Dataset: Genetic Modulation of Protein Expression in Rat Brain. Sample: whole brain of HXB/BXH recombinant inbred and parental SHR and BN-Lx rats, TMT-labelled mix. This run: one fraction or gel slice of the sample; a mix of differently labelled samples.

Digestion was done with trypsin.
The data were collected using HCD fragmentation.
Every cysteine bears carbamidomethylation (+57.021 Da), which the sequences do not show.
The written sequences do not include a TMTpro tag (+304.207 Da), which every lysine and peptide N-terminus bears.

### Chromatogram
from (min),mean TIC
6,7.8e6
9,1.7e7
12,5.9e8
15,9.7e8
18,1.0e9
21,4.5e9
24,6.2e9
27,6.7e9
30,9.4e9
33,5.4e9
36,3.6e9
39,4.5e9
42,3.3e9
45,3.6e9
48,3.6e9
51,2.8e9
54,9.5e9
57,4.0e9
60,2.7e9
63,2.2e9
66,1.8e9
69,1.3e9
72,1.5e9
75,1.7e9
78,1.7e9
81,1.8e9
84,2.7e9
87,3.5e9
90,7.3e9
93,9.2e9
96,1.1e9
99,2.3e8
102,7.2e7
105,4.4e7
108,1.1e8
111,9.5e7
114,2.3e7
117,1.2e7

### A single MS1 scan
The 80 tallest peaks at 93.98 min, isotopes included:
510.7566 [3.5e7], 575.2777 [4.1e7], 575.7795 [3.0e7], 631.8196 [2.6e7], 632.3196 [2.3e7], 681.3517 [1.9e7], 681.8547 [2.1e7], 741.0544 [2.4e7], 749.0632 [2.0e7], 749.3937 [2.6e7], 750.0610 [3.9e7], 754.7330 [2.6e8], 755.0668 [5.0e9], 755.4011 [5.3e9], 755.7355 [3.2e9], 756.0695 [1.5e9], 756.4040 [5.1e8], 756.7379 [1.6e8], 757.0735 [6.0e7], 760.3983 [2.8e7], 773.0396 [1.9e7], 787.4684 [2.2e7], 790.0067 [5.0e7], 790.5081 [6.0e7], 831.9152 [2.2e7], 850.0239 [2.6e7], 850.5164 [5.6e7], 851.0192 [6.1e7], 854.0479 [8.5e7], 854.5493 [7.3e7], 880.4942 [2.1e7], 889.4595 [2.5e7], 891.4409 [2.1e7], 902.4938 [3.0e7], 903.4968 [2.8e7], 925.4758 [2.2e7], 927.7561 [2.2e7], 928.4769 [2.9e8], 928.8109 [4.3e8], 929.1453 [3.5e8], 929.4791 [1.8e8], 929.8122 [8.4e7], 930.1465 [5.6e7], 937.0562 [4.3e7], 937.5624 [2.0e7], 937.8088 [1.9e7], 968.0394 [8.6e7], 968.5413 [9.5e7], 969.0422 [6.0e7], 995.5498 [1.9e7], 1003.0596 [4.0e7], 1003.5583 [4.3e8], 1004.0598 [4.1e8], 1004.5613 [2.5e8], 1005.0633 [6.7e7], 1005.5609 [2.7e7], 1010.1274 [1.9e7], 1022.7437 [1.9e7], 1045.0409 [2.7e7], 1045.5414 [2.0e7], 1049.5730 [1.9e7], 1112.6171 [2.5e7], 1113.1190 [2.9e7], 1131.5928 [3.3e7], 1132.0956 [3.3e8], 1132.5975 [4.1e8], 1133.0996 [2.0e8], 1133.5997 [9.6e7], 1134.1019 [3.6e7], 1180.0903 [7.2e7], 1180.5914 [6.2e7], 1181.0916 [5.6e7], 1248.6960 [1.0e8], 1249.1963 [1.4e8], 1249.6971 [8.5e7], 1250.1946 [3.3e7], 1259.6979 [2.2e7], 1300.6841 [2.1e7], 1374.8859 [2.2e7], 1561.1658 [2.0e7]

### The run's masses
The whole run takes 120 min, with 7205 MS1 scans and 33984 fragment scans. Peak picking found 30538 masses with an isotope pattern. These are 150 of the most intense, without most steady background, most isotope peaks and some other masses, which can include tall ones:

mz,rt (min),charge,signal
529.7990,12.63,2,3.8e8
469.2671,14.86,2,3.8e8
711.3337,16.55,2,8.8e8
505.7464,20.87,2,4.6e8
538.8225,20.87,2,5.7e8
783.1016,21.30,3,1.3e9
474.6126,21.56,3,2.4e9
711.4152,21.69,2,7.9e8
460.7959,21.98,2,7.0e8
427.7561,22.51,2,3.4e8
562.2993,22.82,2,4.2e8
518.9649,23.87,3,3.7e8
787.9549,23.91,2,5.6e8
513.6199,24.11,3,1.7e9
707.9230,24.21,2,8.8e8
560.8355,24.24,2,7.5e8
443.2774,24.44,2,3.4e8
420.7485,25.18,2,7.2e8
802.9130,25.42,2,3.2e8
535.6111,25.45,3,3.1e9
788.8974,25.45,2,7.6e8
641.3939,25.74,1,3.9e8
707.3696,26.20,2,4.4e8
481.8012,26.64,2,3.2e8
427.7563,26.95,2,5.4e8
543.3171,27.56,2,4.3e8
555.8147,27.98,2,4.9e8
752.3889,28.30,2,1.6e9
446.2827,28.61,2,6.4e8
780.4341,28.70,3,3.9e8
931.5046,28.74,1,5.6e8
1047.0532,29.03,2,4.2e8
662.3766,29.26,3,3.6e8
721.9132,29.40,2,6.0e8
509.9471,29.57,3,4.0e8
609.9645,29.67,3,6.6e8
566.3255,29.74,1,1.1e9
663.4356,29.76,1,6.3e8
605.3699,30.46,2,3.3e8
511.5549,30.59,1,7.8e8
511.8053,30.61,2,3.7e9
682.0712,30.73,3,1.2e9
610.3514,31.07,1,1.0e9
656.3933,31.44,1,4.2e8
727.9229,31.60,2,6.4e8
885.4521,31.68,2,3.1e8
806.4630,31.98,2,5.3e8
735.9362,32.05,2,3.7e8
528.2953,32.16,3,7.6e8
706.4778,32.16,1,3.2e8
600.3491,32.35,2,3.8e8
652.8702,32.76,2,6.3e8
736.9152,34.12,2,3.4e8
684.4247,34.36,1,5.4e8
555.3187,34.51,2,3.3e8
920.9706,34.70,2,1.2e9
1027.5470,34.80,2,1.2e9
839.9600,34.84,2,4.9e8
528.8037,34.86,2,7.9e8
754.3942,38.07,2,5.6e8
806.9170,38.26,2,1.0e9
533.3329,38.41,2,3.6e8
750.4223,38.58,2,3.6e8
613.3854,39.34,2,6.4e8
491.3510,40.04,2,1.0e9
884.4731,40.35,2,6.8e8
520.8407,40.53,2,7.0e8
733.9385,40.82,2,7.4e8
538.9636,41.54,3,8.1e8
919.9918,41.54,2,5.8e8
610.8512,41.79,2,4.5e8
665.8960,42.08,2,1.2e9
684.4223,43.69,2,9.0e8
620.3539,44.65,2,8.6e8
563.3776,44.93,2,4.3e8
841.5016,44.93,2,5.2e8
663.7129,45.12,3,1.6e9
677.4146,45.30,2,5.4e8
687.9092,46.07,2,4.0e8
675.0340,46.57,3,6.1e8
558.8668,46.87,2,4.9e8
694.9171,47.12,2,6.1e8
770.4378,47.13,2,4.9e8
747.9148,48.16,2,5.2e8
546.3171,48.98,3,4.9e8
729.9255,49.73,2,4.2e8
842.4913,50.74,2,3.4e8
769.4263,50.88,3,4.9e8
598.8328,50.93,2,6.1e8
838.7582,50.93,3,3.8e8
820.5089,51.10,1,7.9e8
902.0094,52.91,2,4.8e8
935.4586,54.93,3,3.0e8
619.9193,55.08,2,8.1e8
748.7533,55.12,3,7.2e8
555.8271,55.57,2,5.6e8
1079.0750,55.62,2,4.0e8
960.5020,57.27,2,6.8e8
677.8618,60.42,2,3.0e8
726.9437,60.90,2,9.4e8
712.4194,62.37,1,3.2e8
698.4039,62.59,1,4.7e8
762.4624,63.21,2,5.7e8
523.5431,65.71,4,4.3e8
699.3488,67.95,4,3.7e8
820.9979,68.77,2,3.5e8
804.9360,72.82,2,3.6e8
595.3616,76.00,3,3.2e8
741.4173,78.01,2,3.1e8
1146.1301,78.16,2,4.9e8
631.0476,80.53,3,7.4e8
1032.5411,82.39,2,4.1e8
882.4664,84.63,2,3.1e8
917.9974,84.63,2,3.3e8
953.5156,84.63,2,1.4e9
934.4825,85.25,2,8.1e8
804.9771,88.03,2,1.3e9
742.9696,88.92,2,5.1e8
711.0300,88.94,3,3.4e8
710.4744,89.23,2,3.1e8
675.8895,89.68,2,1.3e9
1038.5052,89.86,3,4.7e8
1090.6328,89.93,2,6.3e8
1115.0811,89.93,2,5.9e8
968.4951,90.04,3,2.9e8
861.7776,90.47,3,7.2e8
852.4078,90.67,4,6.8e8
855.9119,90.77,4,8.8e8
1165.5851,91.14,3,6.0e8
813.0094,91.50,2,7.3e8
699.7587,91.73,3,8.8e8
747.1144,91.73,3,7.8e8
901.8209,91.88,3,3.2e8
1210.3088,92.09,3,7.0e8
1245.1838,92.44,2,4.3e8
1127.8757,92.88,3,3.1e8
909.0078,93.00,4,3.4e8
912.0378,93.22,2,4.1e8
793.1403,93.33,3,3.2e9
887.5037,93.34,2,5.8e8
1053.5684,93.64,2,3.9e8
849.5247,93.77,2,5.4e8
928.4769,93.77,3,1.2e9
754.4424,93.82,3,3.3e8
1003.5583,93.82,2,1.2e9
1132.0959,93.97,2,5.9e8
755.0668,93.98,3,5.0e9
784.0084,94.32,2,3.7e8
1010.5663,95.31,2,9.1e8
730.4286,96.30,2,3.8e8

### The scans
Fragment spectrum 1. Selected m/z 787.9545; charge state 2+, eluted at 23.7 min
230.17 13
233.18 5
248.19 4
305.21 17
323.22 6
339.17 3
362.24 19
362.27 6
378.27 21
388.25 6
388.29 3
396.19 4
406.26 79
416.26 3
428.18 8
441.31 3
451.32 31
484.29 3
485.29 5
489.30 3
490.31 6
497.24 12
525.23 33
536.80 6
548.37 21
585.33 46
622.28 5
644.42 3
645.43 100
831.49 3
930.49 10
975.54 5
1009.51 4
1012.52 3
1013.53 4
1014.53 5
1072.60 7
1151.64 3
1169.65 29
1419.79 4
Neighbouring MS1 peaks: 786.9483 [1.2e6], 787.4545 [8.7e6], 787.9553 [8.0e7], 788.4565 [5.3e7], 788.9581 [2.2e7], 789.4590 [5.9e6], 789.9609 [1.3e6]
Best candidate: TPPGSGEPPK
Estimated confidence: 0.99
Fragment matches: {"y1": 451.32, "y2": 548.37, "y3": 645.43, "y5": 831.49, "y7": 975.54, "y8": 1072.60, "y8++": 536.80, "y9": 1169.65, "y9++": 585.33, "b1": 406.26, "b7": 930.49, "y9-H2O": 1151.64, "a1": 378.27, "int(PPGS)": 339.17, "int(PPGSG)": 396.19, "int(PGSGE)": 428.18, "int(PPGSGE)": 525.23, "tag ion": 305.21}

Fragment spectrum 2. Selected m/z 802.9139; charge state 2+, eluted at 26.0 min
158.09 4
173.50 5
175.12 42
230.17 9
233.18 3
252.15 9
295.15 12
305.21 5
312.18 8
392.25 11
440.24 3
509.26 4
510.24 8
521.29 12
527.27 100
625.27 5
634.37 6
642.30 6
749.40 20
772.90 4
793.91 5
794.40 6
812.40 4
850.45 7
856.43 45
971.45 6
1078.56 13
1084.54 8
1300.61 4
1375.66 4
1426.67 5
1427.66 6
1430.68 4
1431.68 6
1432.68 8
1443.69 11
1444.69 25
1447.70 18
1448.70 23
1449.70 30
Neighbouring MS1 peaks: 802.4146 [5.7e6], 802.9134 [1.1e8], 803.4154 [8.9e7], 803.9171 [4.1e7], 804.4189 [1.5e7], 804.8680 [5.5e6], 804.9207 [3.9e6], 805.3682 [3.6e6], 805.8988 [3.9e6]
Best candidate: SELDTIDSQHR
Estimated confidence: 0.99
Fragment matches: {"y1": 175.12, "y2": 312.18, "y3": 440.24, "y4": 527.27, "y5": 642.30, "y7": 856.43, "y8": 971.45, "y9": 1084.54, "b1": 392.25, "b2": 521.29, "b3": 634.37, "b4": 749.40, "b5": 850.45, "b7": 1078.56, "y1-NH3": 158.09, "y2-NH3": 295.15, "y4-H2O": 509.26, "y4-NH3": 510.24, "y5-NH3": 625.27, "parent-H2O++": 793.91, "parent-NH3++": 794.40, "tag ion": 305.21}

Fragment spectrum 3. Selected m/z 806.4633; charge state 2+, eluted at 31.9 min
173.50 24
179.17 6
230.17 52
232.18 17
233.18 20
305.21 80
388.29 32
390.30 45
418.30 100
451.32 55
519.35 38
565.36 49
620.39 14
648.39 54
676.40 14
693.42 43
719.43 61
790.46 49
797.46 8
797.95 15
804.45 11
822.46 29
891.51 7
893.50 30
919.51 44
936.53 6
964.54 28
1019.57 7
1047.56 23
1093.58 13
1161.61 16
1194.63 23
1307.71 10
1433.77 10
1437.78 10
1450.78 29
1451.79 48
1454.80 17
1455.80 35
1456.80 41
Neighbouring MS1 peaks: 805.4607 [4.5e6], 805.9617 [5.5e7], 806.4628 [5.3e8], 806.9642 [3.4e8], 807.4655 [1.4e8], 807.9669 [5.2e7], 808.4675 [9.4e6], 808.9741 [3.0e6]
Best candidate: LTEAAEQNK
Estimated confidence: 0.99
Fragment matches: {"y1": 451.32, "y2": 565.36, "y3": 693.42, "y4": 822.46, "y5": 893.50, "y6": 964.54, "y7": 1093.58, "y8": 1194.63, "b1": 418.30, "b2": 519.35, "b3": 648.39, "b4": 719.43, "b5": 790.46, "b6": 919.51, "b7": 1047.56, "b8": 1161.61, "y3-NH3": 676.40, "y4-H2O": 804.45, "a1": 390.30, "a3": 620.39, "a6": 891.51, "a7": 1019.57, "parent-H2O++": 797.46, "parent-NH3++": 797.95, "tag ion": 305.21}

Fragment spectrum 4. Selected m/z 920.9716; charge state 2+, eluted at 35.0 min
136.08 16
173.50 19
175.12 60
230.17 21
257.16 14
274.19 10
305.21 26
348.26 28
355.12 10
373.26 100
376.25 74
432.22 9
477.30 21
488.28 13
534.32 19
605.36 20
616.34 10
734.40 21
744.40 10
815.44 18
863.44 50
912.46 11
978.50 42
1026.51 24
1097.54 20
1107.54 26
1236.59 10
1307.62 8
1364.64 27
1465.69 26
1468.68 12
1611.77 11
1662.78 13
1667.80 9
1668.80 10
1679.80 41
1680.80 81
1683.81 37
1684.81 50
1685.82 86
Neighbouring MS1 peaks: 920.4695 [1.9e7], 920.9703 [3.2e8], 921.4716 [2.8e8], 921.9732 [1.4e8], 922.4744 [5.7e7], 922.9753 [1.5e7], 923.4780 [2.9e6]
Best candidate: ATGAEEYAQQDVVR
Estimated confidence: 0.99
Fragment matches: {"y1": 175.12, "y2": 274.19, "y3": 373.26, "y4": 488.28, "y5": 616.34, "y6": 744.40, "y7": 815.44, "y8": 978.50, "y9": 1107.54, "y10": 1236.59, "y11": 1307.62, "y12": 1364.64, "y13": 1465.69, "b1": 376.25, "b2": 477.30, "b3": 534.32, "b4": 605.36, "b5": 734.40, "b6": 863.44, "b7": 1026.51, "b8": 1097.54, "b11": 1468.68, "y2-NH3": 257.16, "a1": 348.26, "parent-NH3++": 912.46, "Y immonium": 136.08, "tag ion": 305.21}

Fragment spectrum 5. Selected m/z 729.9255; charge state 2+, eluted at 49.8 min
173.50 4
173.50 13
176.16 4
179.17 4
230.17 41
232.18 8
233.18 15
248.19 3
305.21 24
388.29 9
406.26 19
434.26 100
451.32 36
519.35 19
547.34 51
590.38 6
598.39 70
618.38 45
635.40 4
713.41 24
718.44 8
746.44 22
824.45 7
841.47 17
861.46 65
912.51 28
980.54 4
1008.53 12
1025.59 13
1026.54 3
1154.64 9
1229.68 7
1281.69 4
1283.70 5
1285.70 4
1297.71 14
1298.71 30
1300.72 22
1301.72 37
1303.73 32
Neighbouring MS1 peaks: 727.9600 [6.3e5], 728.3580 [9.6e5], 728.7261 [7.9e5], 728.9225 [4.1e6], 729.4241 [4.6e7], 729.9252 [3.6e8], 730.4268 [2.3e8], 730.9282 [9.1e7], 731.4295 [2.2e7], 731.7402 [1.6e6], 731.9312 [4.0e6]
Best candidate: EIAQDFK
Estimated confidence: 0.99
Fragment matches: {"y1": 451.32, "y2": 598.39, "y3": 713.41, "y4": 841.47, "y5": 912.51, "y6": 1025.59, "b1": 434.26, "b2": 547.34, "b3": 618.38, "b4": 746.44, "b5": 861.46, "b6": 1008.53, "y4-NH3": 824.45, "a1": 406.26, "a2": 519.35, "a3": 590.38, "a4": 718.44, "a6": 980.54, "tag ion": 305.21}

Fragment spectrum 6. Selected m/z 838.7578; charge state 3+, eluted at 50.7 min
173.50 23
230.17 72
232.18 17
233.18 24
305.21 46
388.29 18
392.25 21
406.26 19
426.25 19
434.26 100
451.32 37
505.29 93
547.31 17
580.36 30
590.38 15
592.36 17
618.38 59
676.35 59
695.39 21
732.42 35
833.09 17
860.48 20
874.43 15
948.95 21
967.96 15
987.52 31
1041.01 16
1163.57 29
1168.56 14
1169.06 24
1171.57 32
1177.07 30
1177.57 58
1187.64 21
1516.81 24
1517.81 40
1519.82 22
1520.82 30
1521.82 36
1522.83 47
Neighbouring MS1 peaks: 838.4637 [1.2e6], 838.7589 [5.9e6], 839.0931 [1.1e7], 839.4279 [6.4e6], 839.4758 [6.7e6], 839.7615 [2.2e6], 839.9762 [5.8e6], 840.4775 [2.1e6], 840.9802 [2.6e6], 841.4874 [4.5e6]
Best candidate: EAINQGMDEELERDEK
Estimated confidence: 0.99
Fragment matches: {"y1": 451.32, "y2": 580.36, "y3": 695.39, "y4++": 426.25, "y6++": 547.31, "y8++": 676.35, "y13++": 948.95, "y15++": 1041.01, "b1": 434.26, "b2": 505.29, "b3": 618.38, "b4": 732.42, "b5": 860.48, "b8": 1163.57, "b14++": 967.96, "a1": 406.26, "a3": 590.38, "parent-NH3+++": 833.09, "tag ion": 305.21}

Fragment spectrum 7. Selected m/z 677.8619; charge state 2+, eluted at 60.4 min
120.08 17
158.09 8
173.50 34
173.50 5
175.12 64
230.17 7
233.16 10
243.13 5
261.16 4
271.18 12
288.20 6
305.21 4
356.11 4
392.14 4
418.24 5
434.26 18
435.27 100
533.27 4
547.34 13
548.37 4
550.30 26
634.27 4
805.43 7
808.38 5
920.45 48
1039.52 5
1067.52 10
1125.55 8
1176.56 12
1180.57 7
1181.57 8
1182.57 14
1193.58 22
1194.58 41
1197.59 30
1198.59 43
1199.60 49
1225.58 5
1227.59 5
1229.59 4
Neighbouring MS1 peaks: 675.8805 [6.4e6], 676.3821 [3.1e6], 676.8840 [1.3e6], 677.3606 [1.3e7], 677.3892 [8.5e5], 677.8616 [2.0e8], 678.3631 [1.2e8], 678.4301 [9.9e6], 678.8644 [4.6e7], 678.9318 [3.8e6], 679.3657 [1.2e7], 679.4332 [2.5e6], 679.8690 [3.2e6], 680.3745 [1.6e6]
Best candidate: ELEEDFIR
Estimated confidence: 0.99
Fragment matches: {"y1": 175.12, "y2": 288.20, "y3": 435.27, "y4": 550.30, "y6": 808.38, "b1": 434.26, "b2": 547.34, "b4": 805.43, "b5": 920.45, "b6": 1067.52, "y1-NH3": 158.09, "y2-NH3": 271.18, "y3-NH3": 418.24, "y4-NH3": 533.27, "a6": 1039.52, "int(FI-CO)": 233.16, "int(LE)": 243.13, "int(FI)": 261.16, "int(EDF)": 392.14, "F immonium": 120.08, "tag ion": 305.21}

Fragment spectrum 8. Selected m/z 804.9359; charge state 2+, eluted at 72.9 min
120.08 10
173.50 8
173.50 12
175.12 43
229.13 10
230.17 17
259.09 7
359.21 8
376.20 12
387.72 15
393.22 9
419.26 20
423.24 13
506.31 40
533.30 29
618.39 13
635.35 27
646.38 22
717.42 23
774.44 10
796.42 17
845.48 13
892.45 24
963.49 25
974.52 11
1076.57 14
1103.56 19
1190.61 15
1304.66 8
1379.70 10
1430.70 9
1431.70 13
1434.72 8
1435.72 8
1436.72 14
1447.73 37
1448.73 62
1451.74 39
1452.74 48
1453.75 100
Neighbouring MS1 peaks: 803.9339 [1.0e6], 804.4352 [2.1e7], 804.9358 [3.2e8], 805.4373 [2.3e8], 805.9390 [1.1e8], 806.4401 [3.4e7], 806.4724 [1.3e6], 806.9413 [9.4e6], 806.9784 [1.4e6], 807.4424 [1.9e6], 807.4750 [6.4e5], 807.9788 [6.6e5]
Best candidate: NNLAGAEELFAR
Estimated confidence: 0.99
Fragment matches: {"y1": 175.12, "y3": 393.22, "y4": 506.31, "y5": 635.35, "y8": 892.45, "y9": 963.49, "y10": 1076.57, "y11": 1190.61, "b1": 419.26, "b2": 533.30, "b3": 646.38, "b4": 717.42, "b5": 774.44, "b6": 845.48, "b7": 974.52, "b8": 1103.56, "y2-NH3": 229.13, "y3-NH3": 376.20, "a3": 618.39, "parent-NH3++": 796.42, "int(EE)": 259.09, "F immonium": 120.08}

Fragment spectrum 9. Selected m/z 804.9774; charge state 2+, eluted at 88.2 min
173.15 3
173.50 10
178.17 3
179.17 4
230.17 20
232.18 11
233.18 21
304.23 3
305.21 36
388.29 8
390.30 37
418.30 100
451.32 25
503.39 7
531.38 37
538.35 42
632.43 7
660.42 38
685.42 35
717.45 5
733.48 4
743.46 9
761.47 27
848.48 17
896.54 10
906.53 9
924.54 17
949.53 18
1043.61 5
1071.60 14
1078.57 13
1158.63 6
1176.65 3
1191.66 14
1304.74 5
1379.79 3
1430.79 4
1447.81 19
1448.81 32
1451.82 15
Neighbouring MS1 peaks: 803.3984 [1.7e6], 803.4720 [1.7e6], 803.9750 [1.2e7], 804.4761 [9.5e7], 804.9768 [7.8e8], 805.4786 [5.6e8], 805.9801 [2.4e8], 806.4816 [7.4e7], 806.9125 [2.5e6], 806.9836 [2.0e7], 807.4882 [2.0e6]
Best candidate: LIETYFSK
Estimated confidence: 0.99
Fragment matches: {"y1": 451.32, "y2": 538.35, "y3": 685.42, "y4": 848.48, "y5": 949.53, "y6": 1078.57, "y7": 1191.66, "b1": 418.30, "b2": 531.38, "b3": 660.42, "b4": 761.47, "b5": 924.54, "b6": 1071.60, "b7": 1158.63, "b4-H2O": 743.46, "b5-H2O": 906.53, "a1": 390.30, "a2": 503.39, "a3": 632.43, "a4": 733.48, "a5": 896.54, "a6": 1043.61, "tag ion": 305.21}

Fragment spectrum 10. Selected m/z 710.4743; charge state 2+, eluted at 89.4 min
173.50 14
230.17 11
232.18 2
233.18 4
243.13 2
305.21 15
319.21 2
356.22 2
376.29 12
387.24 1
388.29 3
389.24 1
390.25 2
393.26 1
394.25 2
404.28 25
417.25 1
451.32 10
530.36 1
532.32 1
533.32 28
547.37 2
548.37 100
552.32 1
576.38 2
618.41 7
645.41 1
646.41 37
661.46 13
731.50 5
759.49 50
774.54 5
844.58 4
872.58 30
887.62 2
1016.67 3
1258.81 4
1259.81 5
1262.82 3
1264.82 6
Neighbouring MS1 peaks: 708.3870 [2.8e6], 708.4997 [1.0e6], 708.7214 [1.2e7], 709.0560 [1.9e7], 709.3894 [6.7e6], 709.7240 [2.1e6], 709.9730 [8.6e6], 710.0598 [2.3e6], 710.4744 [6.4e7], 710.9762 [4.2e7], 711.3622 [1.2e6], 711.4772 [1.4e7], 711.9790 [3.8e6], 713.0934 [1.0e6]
Best candidate: VELLLPK
Estimated confidence: 0.50
Lower-ranked matches: VEILIPK (0.50)
These differ only by I and L, which have the same mass.
Fragment matches, assuming the first: {"y1": 451.32, "y2": 548.37, "y3": 661.46, "y4": 774.54, "y5": 887.62, "y6": 1016.67, "b1": 404.28, "b2": 533.32, "b3": 646.41, "b4": 759.49, "b5": 872.58, "y2-H2O": 530.36, "a1": 376.29, "a3": 618.41, "a4": 731.50, "a5": 844.58, "int(EL)": 243.13, "int(ELL)": 356.22, "tag ion": 305.21}

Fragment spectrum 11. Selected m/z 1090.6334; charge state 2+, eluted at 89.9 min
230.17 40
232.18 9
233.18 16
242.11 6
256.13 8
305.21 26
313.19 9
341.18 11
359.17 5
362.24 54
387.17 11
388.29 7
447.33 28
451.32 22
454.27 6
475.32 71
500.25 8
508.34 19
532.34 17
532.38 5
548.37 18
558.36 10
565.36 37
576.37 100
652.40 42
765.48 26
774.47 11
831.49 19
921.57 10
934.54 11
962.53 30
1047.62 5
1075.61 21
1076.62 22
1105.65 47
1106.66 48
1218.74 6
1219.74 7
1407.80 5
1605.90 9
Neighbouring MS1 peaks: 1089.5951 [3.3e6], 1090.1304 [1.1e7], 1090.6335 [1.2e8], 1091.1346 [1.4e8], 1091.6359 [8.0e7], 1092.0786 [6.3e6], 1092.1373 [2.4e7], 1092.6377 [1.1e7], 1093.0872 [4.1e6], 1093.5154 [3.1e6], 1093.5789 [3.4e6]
Best candidate: GLTPTGMLPSGVLSGGK
Estimated confidence: 0.99
Fragment matches: {"y1": 451.32, "y2": 508.34, "y3": 565.36, "y4": 652.40, "y5": 765.48, "y7": 921.57, "y9": 1105.65, "y10": 1218.74, "b1": 362.24, "b2": 475.32, "b3": 576.37, "b5": 774.47, "b6": 831.49, "b7": 962.53, "b8": 1075.61, "b3-H2O": 558.36, "a2": 447.33, "a3": 548.37, "a7": 934.54, "a8": 1047.62, "int(PSG)": 242.11, "int(PTG)": 256.13, "int(PSGV)": 341.18, "int(PTGM)": 387.17, "int(PSGVL)": 454.27, "int(PTGML)": 500.25, "tag ion": 305.21, "b8 isotope": 1076.62, "y9 isotope": 1106.66, "y10 isotope": 1219.74}

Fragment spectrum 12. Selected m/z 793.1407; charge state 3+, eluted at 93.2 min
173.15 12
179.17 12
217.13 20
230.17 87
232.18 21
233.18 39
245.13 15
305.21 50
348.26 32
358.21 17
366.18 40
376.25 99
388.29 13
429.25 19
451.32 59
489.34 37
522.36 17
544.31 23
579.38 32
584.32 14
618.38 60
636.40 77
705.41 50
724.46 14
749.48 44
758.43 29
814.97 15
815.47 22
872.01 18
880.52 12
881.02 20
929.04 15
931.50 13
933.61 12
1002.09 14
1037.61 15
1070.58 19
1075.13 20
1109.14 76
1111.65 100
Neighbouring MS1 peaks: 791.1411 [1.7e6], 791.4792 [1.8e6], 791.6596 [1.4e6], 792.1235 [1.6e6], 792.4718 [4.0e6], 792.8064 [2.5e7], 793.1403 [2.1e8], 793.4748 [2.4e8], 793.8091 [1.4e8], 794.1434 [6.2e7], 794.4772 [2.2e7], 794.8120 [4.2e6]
Best candidate: ALESPERPFLAILGGAK
Estimated confidence: 0.99
Fragment matches: {"y1": 451.32, "y2": 522.36, "y3": 579.38, "y4": 636.40, "y5": 749.48, "y7": 933.61, "y14++": 880.52, "b1": 376.25, "b2": 489.34, "b3": 618.38, "b4": 705.41, "b6": 931.50, "b7++": 544.31, "b11++": 758.43, "b12++": 814.97, "y14-NH3++": 872.01, "b7-NH3": 1070.58, "b8-NH3++": 584.32, "a1": 348.26, "int(PF-CO)": 217.13, "int(PF)": 245.13, "int(PFL)": 358.21, "int(PFLA)": 429.25, "tag ion": 305.21, "b12++ isotope": 815.47, "y14++ isotope": 881.02}

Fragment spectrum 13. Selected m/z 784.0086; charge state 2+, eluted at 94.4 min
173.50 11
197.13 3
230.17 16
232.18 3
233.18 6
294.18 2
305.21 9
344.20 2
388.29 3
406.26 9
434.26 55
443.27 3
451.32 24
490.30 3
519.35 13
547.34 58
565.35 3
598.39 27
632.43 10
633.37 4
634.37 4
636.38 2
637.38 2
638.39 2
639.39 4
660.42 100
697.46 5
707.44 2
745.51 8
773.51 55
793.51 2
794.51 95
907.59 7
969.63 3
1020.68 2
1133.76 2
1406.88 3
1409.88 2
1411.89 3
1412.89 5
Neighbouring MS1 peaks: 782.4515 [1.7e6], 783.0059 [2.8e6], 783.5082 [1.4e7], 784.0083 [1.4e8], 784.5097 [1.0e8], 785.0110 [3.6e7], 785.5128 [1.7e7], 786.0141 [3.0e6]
Best candidate: EILIPVFK
Estimated confidence: 0.99
Fragment matches: {"y1": 451.32, "y2": 598.39, "y3": 697.46, "y4": 794.51, "y5": 907.59, "y6": 1020.68, "y7": 1133.76, "b1": 434.26, "b2": 547.34, "b3": 660.42, "b4": 773.51, "b6": 969.63, "a1": 406.26, "a2": 519.35, "a3": 632.43, "a4": 745.51, "int(PV)": 197.13, "int(PVF)": 344.20, "tag ion": 305.21}

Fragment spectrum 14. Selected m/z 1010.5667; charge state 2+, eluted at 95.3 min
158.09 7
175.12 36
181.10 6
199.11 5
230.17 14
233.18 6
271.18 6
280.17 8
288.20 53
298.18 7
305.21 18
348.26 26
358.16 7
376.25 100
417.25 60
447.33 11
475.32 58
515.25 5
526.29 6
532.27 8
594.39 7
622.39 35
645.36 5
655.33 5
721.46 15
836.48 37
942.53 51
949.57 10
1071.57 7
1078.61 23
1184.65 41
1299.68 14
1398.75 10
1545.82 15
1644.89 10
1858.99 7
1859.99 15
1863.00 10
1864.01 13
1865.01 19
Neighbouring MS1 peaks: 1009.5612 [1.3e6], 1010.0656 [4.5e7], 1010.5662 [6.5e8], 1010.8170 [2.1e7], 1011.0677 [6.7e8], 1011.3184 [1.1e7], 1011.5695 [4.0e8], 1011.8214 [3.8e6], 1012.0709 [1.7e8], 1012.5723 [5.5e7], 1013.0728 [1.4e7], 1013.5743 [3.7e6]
Best candidate: AVFVDLEPTVIDEIR
Estimated confidence: 0.99
Fragment matches: {"y1": 175.12, "y2": 288.20, "y3": 417.25, "y4": 532.27, "y5": 645.36, "y8": 942.53, "y9": 1071.57, "y10": 1184.65, "y11": 1299.68, "y12": 1398.75, "y13": 1545.82, "y14": 1644.89, "b1": 376.25, "b2": 475.32, "b3": 622.39, "b4": 721.46, "b5": 836.48, "b6": 949.57, "b7": 1078.61, "y1-NH3": 158.09, "y2-NH3": 271.18, "y4-NH3": 515.25, "a1": 348.26, "a2": 447.33, "a3": 594.39, "int(PT-H2O)": 181.10, "int(PT)": 199.11, "int(PTV-H2O)": 280.17, "int(PTV)": 298.18, "int(DLE)": 358.16, "int(PTVID)": 526.29, "int(PTVIDE)": 655.33, "tag ion": 305.21}

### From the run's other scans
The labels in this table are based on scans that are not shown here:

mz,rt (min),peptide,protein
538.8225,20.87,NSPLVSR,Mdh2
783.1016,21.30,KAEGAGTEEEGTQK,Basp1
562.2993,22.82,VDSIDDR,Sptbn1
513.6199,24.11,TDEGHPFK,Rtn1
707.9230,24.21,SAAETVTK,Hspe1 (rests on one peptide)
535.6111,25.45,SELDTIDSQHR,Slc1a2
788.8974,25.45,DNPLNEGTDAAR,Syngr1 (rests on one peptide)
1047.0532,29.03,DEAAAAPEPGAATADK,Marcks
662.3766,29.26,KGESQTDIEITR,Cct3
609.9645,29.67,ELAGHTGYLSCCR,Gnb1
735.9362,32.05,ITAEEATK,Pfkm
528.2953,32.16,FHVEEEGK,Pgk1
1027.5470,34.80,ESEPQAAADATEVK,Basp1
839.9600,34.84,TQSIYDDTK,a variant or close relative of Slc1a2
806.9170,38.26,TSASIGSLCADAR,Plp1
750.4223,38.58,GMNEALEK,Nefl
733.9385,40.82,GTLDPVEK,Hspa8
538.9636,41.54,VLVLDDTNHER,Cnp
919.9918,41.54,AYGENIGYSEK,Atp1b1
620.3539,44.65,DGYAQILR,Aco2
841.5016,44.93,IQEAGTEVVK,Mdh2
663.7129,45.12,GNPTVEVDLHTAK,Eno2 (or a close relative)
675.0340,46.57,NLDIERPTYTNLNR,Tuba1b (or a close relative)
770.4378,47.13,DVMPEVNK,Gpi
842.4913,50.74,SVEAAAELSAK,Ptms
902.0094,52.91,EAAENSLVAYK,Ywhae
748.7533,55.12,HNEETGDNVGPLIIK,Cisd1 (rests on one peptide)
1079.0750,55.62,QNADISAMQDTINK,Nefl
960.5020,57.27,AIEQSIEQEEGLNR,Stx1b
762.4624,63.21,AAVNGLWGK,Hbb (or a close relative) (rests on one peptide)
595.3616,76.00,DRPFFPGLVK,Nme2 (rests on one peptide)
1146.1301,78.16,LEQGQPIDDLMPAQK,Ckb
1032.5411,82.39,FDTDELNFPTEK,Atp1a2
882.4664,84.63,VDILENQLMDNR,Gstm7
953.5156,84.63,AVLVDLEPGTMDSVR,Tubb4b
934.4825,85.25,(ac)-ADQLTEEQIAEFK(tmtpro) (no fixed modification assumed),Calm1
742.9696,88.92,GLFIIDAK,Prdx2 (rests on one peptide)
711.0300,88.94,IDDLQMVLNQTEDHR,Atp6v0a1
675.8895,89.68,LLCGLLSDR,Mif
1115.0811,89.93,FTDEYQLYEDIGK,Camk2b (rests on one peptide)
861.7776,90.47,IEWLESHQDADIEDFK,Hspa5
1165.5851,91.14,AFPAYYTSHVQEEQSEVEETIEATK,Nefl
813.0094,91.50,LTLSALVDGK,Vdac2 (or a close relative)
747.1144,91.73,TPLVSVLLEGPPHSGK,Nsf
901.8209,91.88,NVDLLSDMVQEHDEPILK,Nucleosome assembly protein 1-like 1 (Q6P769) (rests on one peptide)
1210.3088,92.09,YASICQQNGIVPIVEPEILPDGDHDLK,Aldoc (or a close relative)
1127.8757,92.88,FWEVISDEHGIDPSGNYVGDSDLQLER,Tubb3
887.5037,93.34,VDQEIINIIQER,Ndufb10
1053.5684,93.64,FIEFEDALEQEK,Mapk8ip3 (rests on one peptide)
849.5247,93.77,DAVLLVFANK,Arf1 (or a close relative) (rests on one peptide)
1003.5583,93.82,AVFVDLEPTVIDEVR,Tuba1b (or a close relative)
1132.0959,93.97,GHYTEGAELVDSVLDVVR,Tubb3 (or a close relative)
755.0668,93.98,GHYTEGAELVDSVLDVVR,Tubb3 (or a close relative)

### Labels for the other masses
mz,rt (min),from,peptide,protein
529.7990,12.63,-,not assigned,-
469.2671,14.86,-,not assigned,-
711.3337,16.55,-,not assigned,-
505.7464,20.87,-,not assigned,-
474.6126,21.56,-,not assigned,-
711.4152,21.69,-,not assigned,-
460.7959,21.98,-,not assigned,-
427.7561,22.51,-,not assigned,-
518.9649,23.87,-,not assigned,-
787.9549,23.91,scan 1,TPPGSGEPPK,Mapt
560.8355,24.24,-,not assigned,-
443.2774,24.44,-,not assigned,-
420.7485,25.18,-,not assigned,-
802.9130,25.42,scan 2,SELDTIDSQHR,Slc1a2
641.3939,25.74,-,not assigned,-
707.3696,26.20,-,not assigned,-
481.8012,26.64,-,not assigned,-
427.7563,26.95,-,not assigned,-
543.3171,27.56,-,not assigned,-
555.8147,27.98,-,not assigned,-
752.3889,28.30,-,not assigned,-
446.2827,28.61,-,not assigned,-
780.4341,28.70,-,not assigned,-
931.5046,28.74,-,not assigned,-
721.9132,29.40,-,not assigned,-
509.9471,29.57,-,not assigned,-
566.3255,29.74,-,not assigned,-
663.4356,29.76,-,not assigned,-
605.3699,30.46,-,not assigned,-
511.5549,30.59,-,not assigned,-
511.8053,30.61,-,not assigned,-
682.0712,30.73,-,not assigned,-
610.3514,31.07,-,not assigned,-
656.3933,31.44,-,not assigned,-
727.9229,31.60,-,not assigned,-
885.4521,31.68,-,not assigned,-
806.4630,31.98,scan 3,LTEAAEQNK,Nefm
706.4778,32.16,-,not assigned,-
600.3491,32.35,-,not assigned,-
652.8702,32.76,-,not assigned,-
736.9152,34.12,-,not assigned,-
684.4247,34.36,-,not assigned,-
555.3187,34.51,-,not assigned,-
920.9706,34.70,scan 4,ATGAEEYAQQDVVR,Cnp
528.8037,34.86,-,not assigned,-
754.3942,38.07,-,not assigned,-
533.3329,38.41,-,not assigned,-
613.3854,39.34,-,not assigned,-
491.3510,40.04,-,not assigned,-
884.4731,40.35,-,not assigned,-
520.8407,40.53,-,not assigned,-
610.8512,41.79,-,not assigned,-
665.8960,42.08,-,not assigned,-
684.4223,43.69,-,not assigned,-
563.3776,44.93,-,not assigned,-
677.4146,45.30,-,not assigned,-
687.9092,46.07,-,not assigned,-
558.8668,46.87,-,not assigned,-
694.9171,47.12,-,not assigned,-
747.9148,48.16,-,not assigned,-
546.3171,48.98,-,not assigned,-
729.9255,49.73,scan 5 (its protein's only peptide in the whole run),EIAQDFK,Histone H3.1 (Q6LED0) (or a close relative) (rests on one peptide)
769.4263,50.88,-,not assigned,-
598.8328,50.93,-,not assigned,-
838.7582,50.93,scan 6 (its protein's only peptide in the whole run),EAINQGMDEELERDEK,Pdhb (rests on one peptide)
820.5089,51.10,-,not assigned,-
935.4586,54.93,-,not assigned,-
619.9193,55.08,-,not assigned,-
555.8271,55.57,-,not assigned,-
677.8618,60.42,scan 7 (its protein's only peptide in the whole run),ELEEDFIR,Cotl1 (rests on one peptide)
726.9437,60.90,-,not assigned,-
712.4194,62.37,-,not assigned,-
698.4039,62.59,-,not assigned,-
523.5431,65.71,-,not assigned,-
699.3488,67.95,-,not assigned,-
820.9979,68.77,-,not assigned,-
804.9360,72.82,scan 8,NNLAGAEELFAR,Cltc
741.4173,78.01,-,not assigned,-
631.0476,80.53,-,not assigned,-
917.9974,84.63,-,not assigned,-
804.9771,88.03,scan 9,LIETYFSK,Plp1
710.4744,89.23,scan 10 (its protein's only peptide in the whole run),VELLLPK (I or L uncertain),Mpc2 (rests on one peptide)
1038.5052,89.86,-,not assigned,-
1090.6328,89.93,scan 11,GLTPTGMLPSGVLSGGK,Ppp3ca
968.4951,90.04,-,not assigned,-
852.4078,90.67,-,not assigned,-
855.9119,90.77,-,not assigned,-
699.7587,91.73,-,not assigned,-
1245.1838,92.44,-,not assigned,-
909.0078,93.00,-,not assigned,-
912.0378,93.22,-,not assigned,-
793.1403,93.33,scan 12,ALESPERPFLAILGGAK,Pgk1
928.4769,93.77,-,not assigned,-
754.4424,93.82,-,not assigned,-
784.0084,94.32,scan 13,EILIPVFK,Acly
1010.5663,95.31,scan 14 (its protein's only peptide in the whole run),AVFVDLEPTVIDEIR,Tuba4a (rests on one peptide)
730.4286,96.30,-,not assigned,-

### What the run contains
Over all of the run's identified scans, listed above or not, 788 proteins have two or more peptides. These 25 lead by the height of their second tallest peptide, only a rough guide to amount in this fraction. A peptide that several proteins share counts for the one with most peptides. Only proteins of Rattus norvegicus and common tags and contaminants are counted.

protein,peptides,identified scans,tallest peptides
"Brain acid soluble protein 1 (Basp1, Q05175)",4,30,1.3e9 1.2e9 1.7e8
"Myelin proteolipid protein (Plp1, P60203)",4,20,1.3e9 1.0e9 1.1e8
"2',3'-cyclic-nucleotide 3'-phosphodiesterase (Cnp, P13233)",5,28,1.2e9 8.1e8 5.7e7
"Phosphoglycerate kinase 1 (Pgk1, P16617)",3,15,3.2e9 7.6e8 2.9e6
"Tubulin alpha-1B chain (Tuba1b, Q6P9V9) (or a close relative)",10,26,1.2e9 6.1e8 4.3e7
"Malate dehydrogenase, mitochondrial (Mdh2, P04636)",3,6,5.7e8 5.2e8 1.2e8
"Excitatory amino acid transporter 2 (Slc1a2, P31596)",4,25,3.1e9 4.9e8 5.6e6
"Neurofilament light polypeptide (Nefl, P19527)",4,38,6.0e8 4.0e8 3.6e8
"Tubulin beta-3 chain (Tubb3, Q4QRB4)",8,116,5.0e9 3.1e8 2.9e8
"Tubulin beta-4B chain (Tubb4b, Q6P9T8)",4,58,1.4e9 2.8e8 7.9e7
"Macrophage migration inhibitory factor (Mif, P30904)",3,33,1.3e9 2.7e8 2.9e7
"Sodium/potassium-transporting ATPase subunit alpha-2 (Atp1a2, P06686)",6,28,4.1e8 2.7e8 7.3e7
"Heat shock cognate 71 kDa protein (Hspa8, P63018)",8,32,7.4e8 2.6e8 1.4e8
"Spectrin beta chain (Sptbn1, A6JQC5)",12,48,4.2e8 2.4e8 1.2e8
"Clathrin heavy chain 1 (Cltc, P11442)",7,33,3.6e8 2.4e8 7.1e7
"Dynamin-1 (Dnm1, P21575)",5,16,2.7e8 2.3e8 1.2e8
"14-3-3 protein epsilon (Ywhae, P62260)",8,55,4.8e8 2.2e8 1.3e8
"Sodium/potassium-transporting ATPase subunit alpha-3 (Atp1a3, P06687)",9,37,2.8e8 2.2e8 7.6e7
"Synapsin-1 (Syn1, P09951)",3,51,6.1e8 2.0e8 6.4e6
"Microtubule-associated protein 1B (Map1b, P15205)",12,32,2.3e8 2.0e8 1.6e8
"NADH dehydrogenase [ubiquinone] 1 beta subcomplex subunit 10 (Ndufb10, A6HCX0)",2,11,5.8e8 2.0e8
"V-type proton ATPase 116 kDa subunit a 1 (Atp6v0a1, P25286)",6,37,3.4e8 1.7e8 5.2e7
"Glucose-6-phosphate isomerase (Gpi, Q6P6V0)",4,37,4.9e8 1.6e8 8.4e7
"Spectrin alpha chain, non-erythrocytic 1 (Sptan1, P16086)",11,30,2.0e8 1.6e8 1.1e8
"Tenascin-R (Tnr, Q05546)",6,12,2.1e8 1.6e8 2.1e7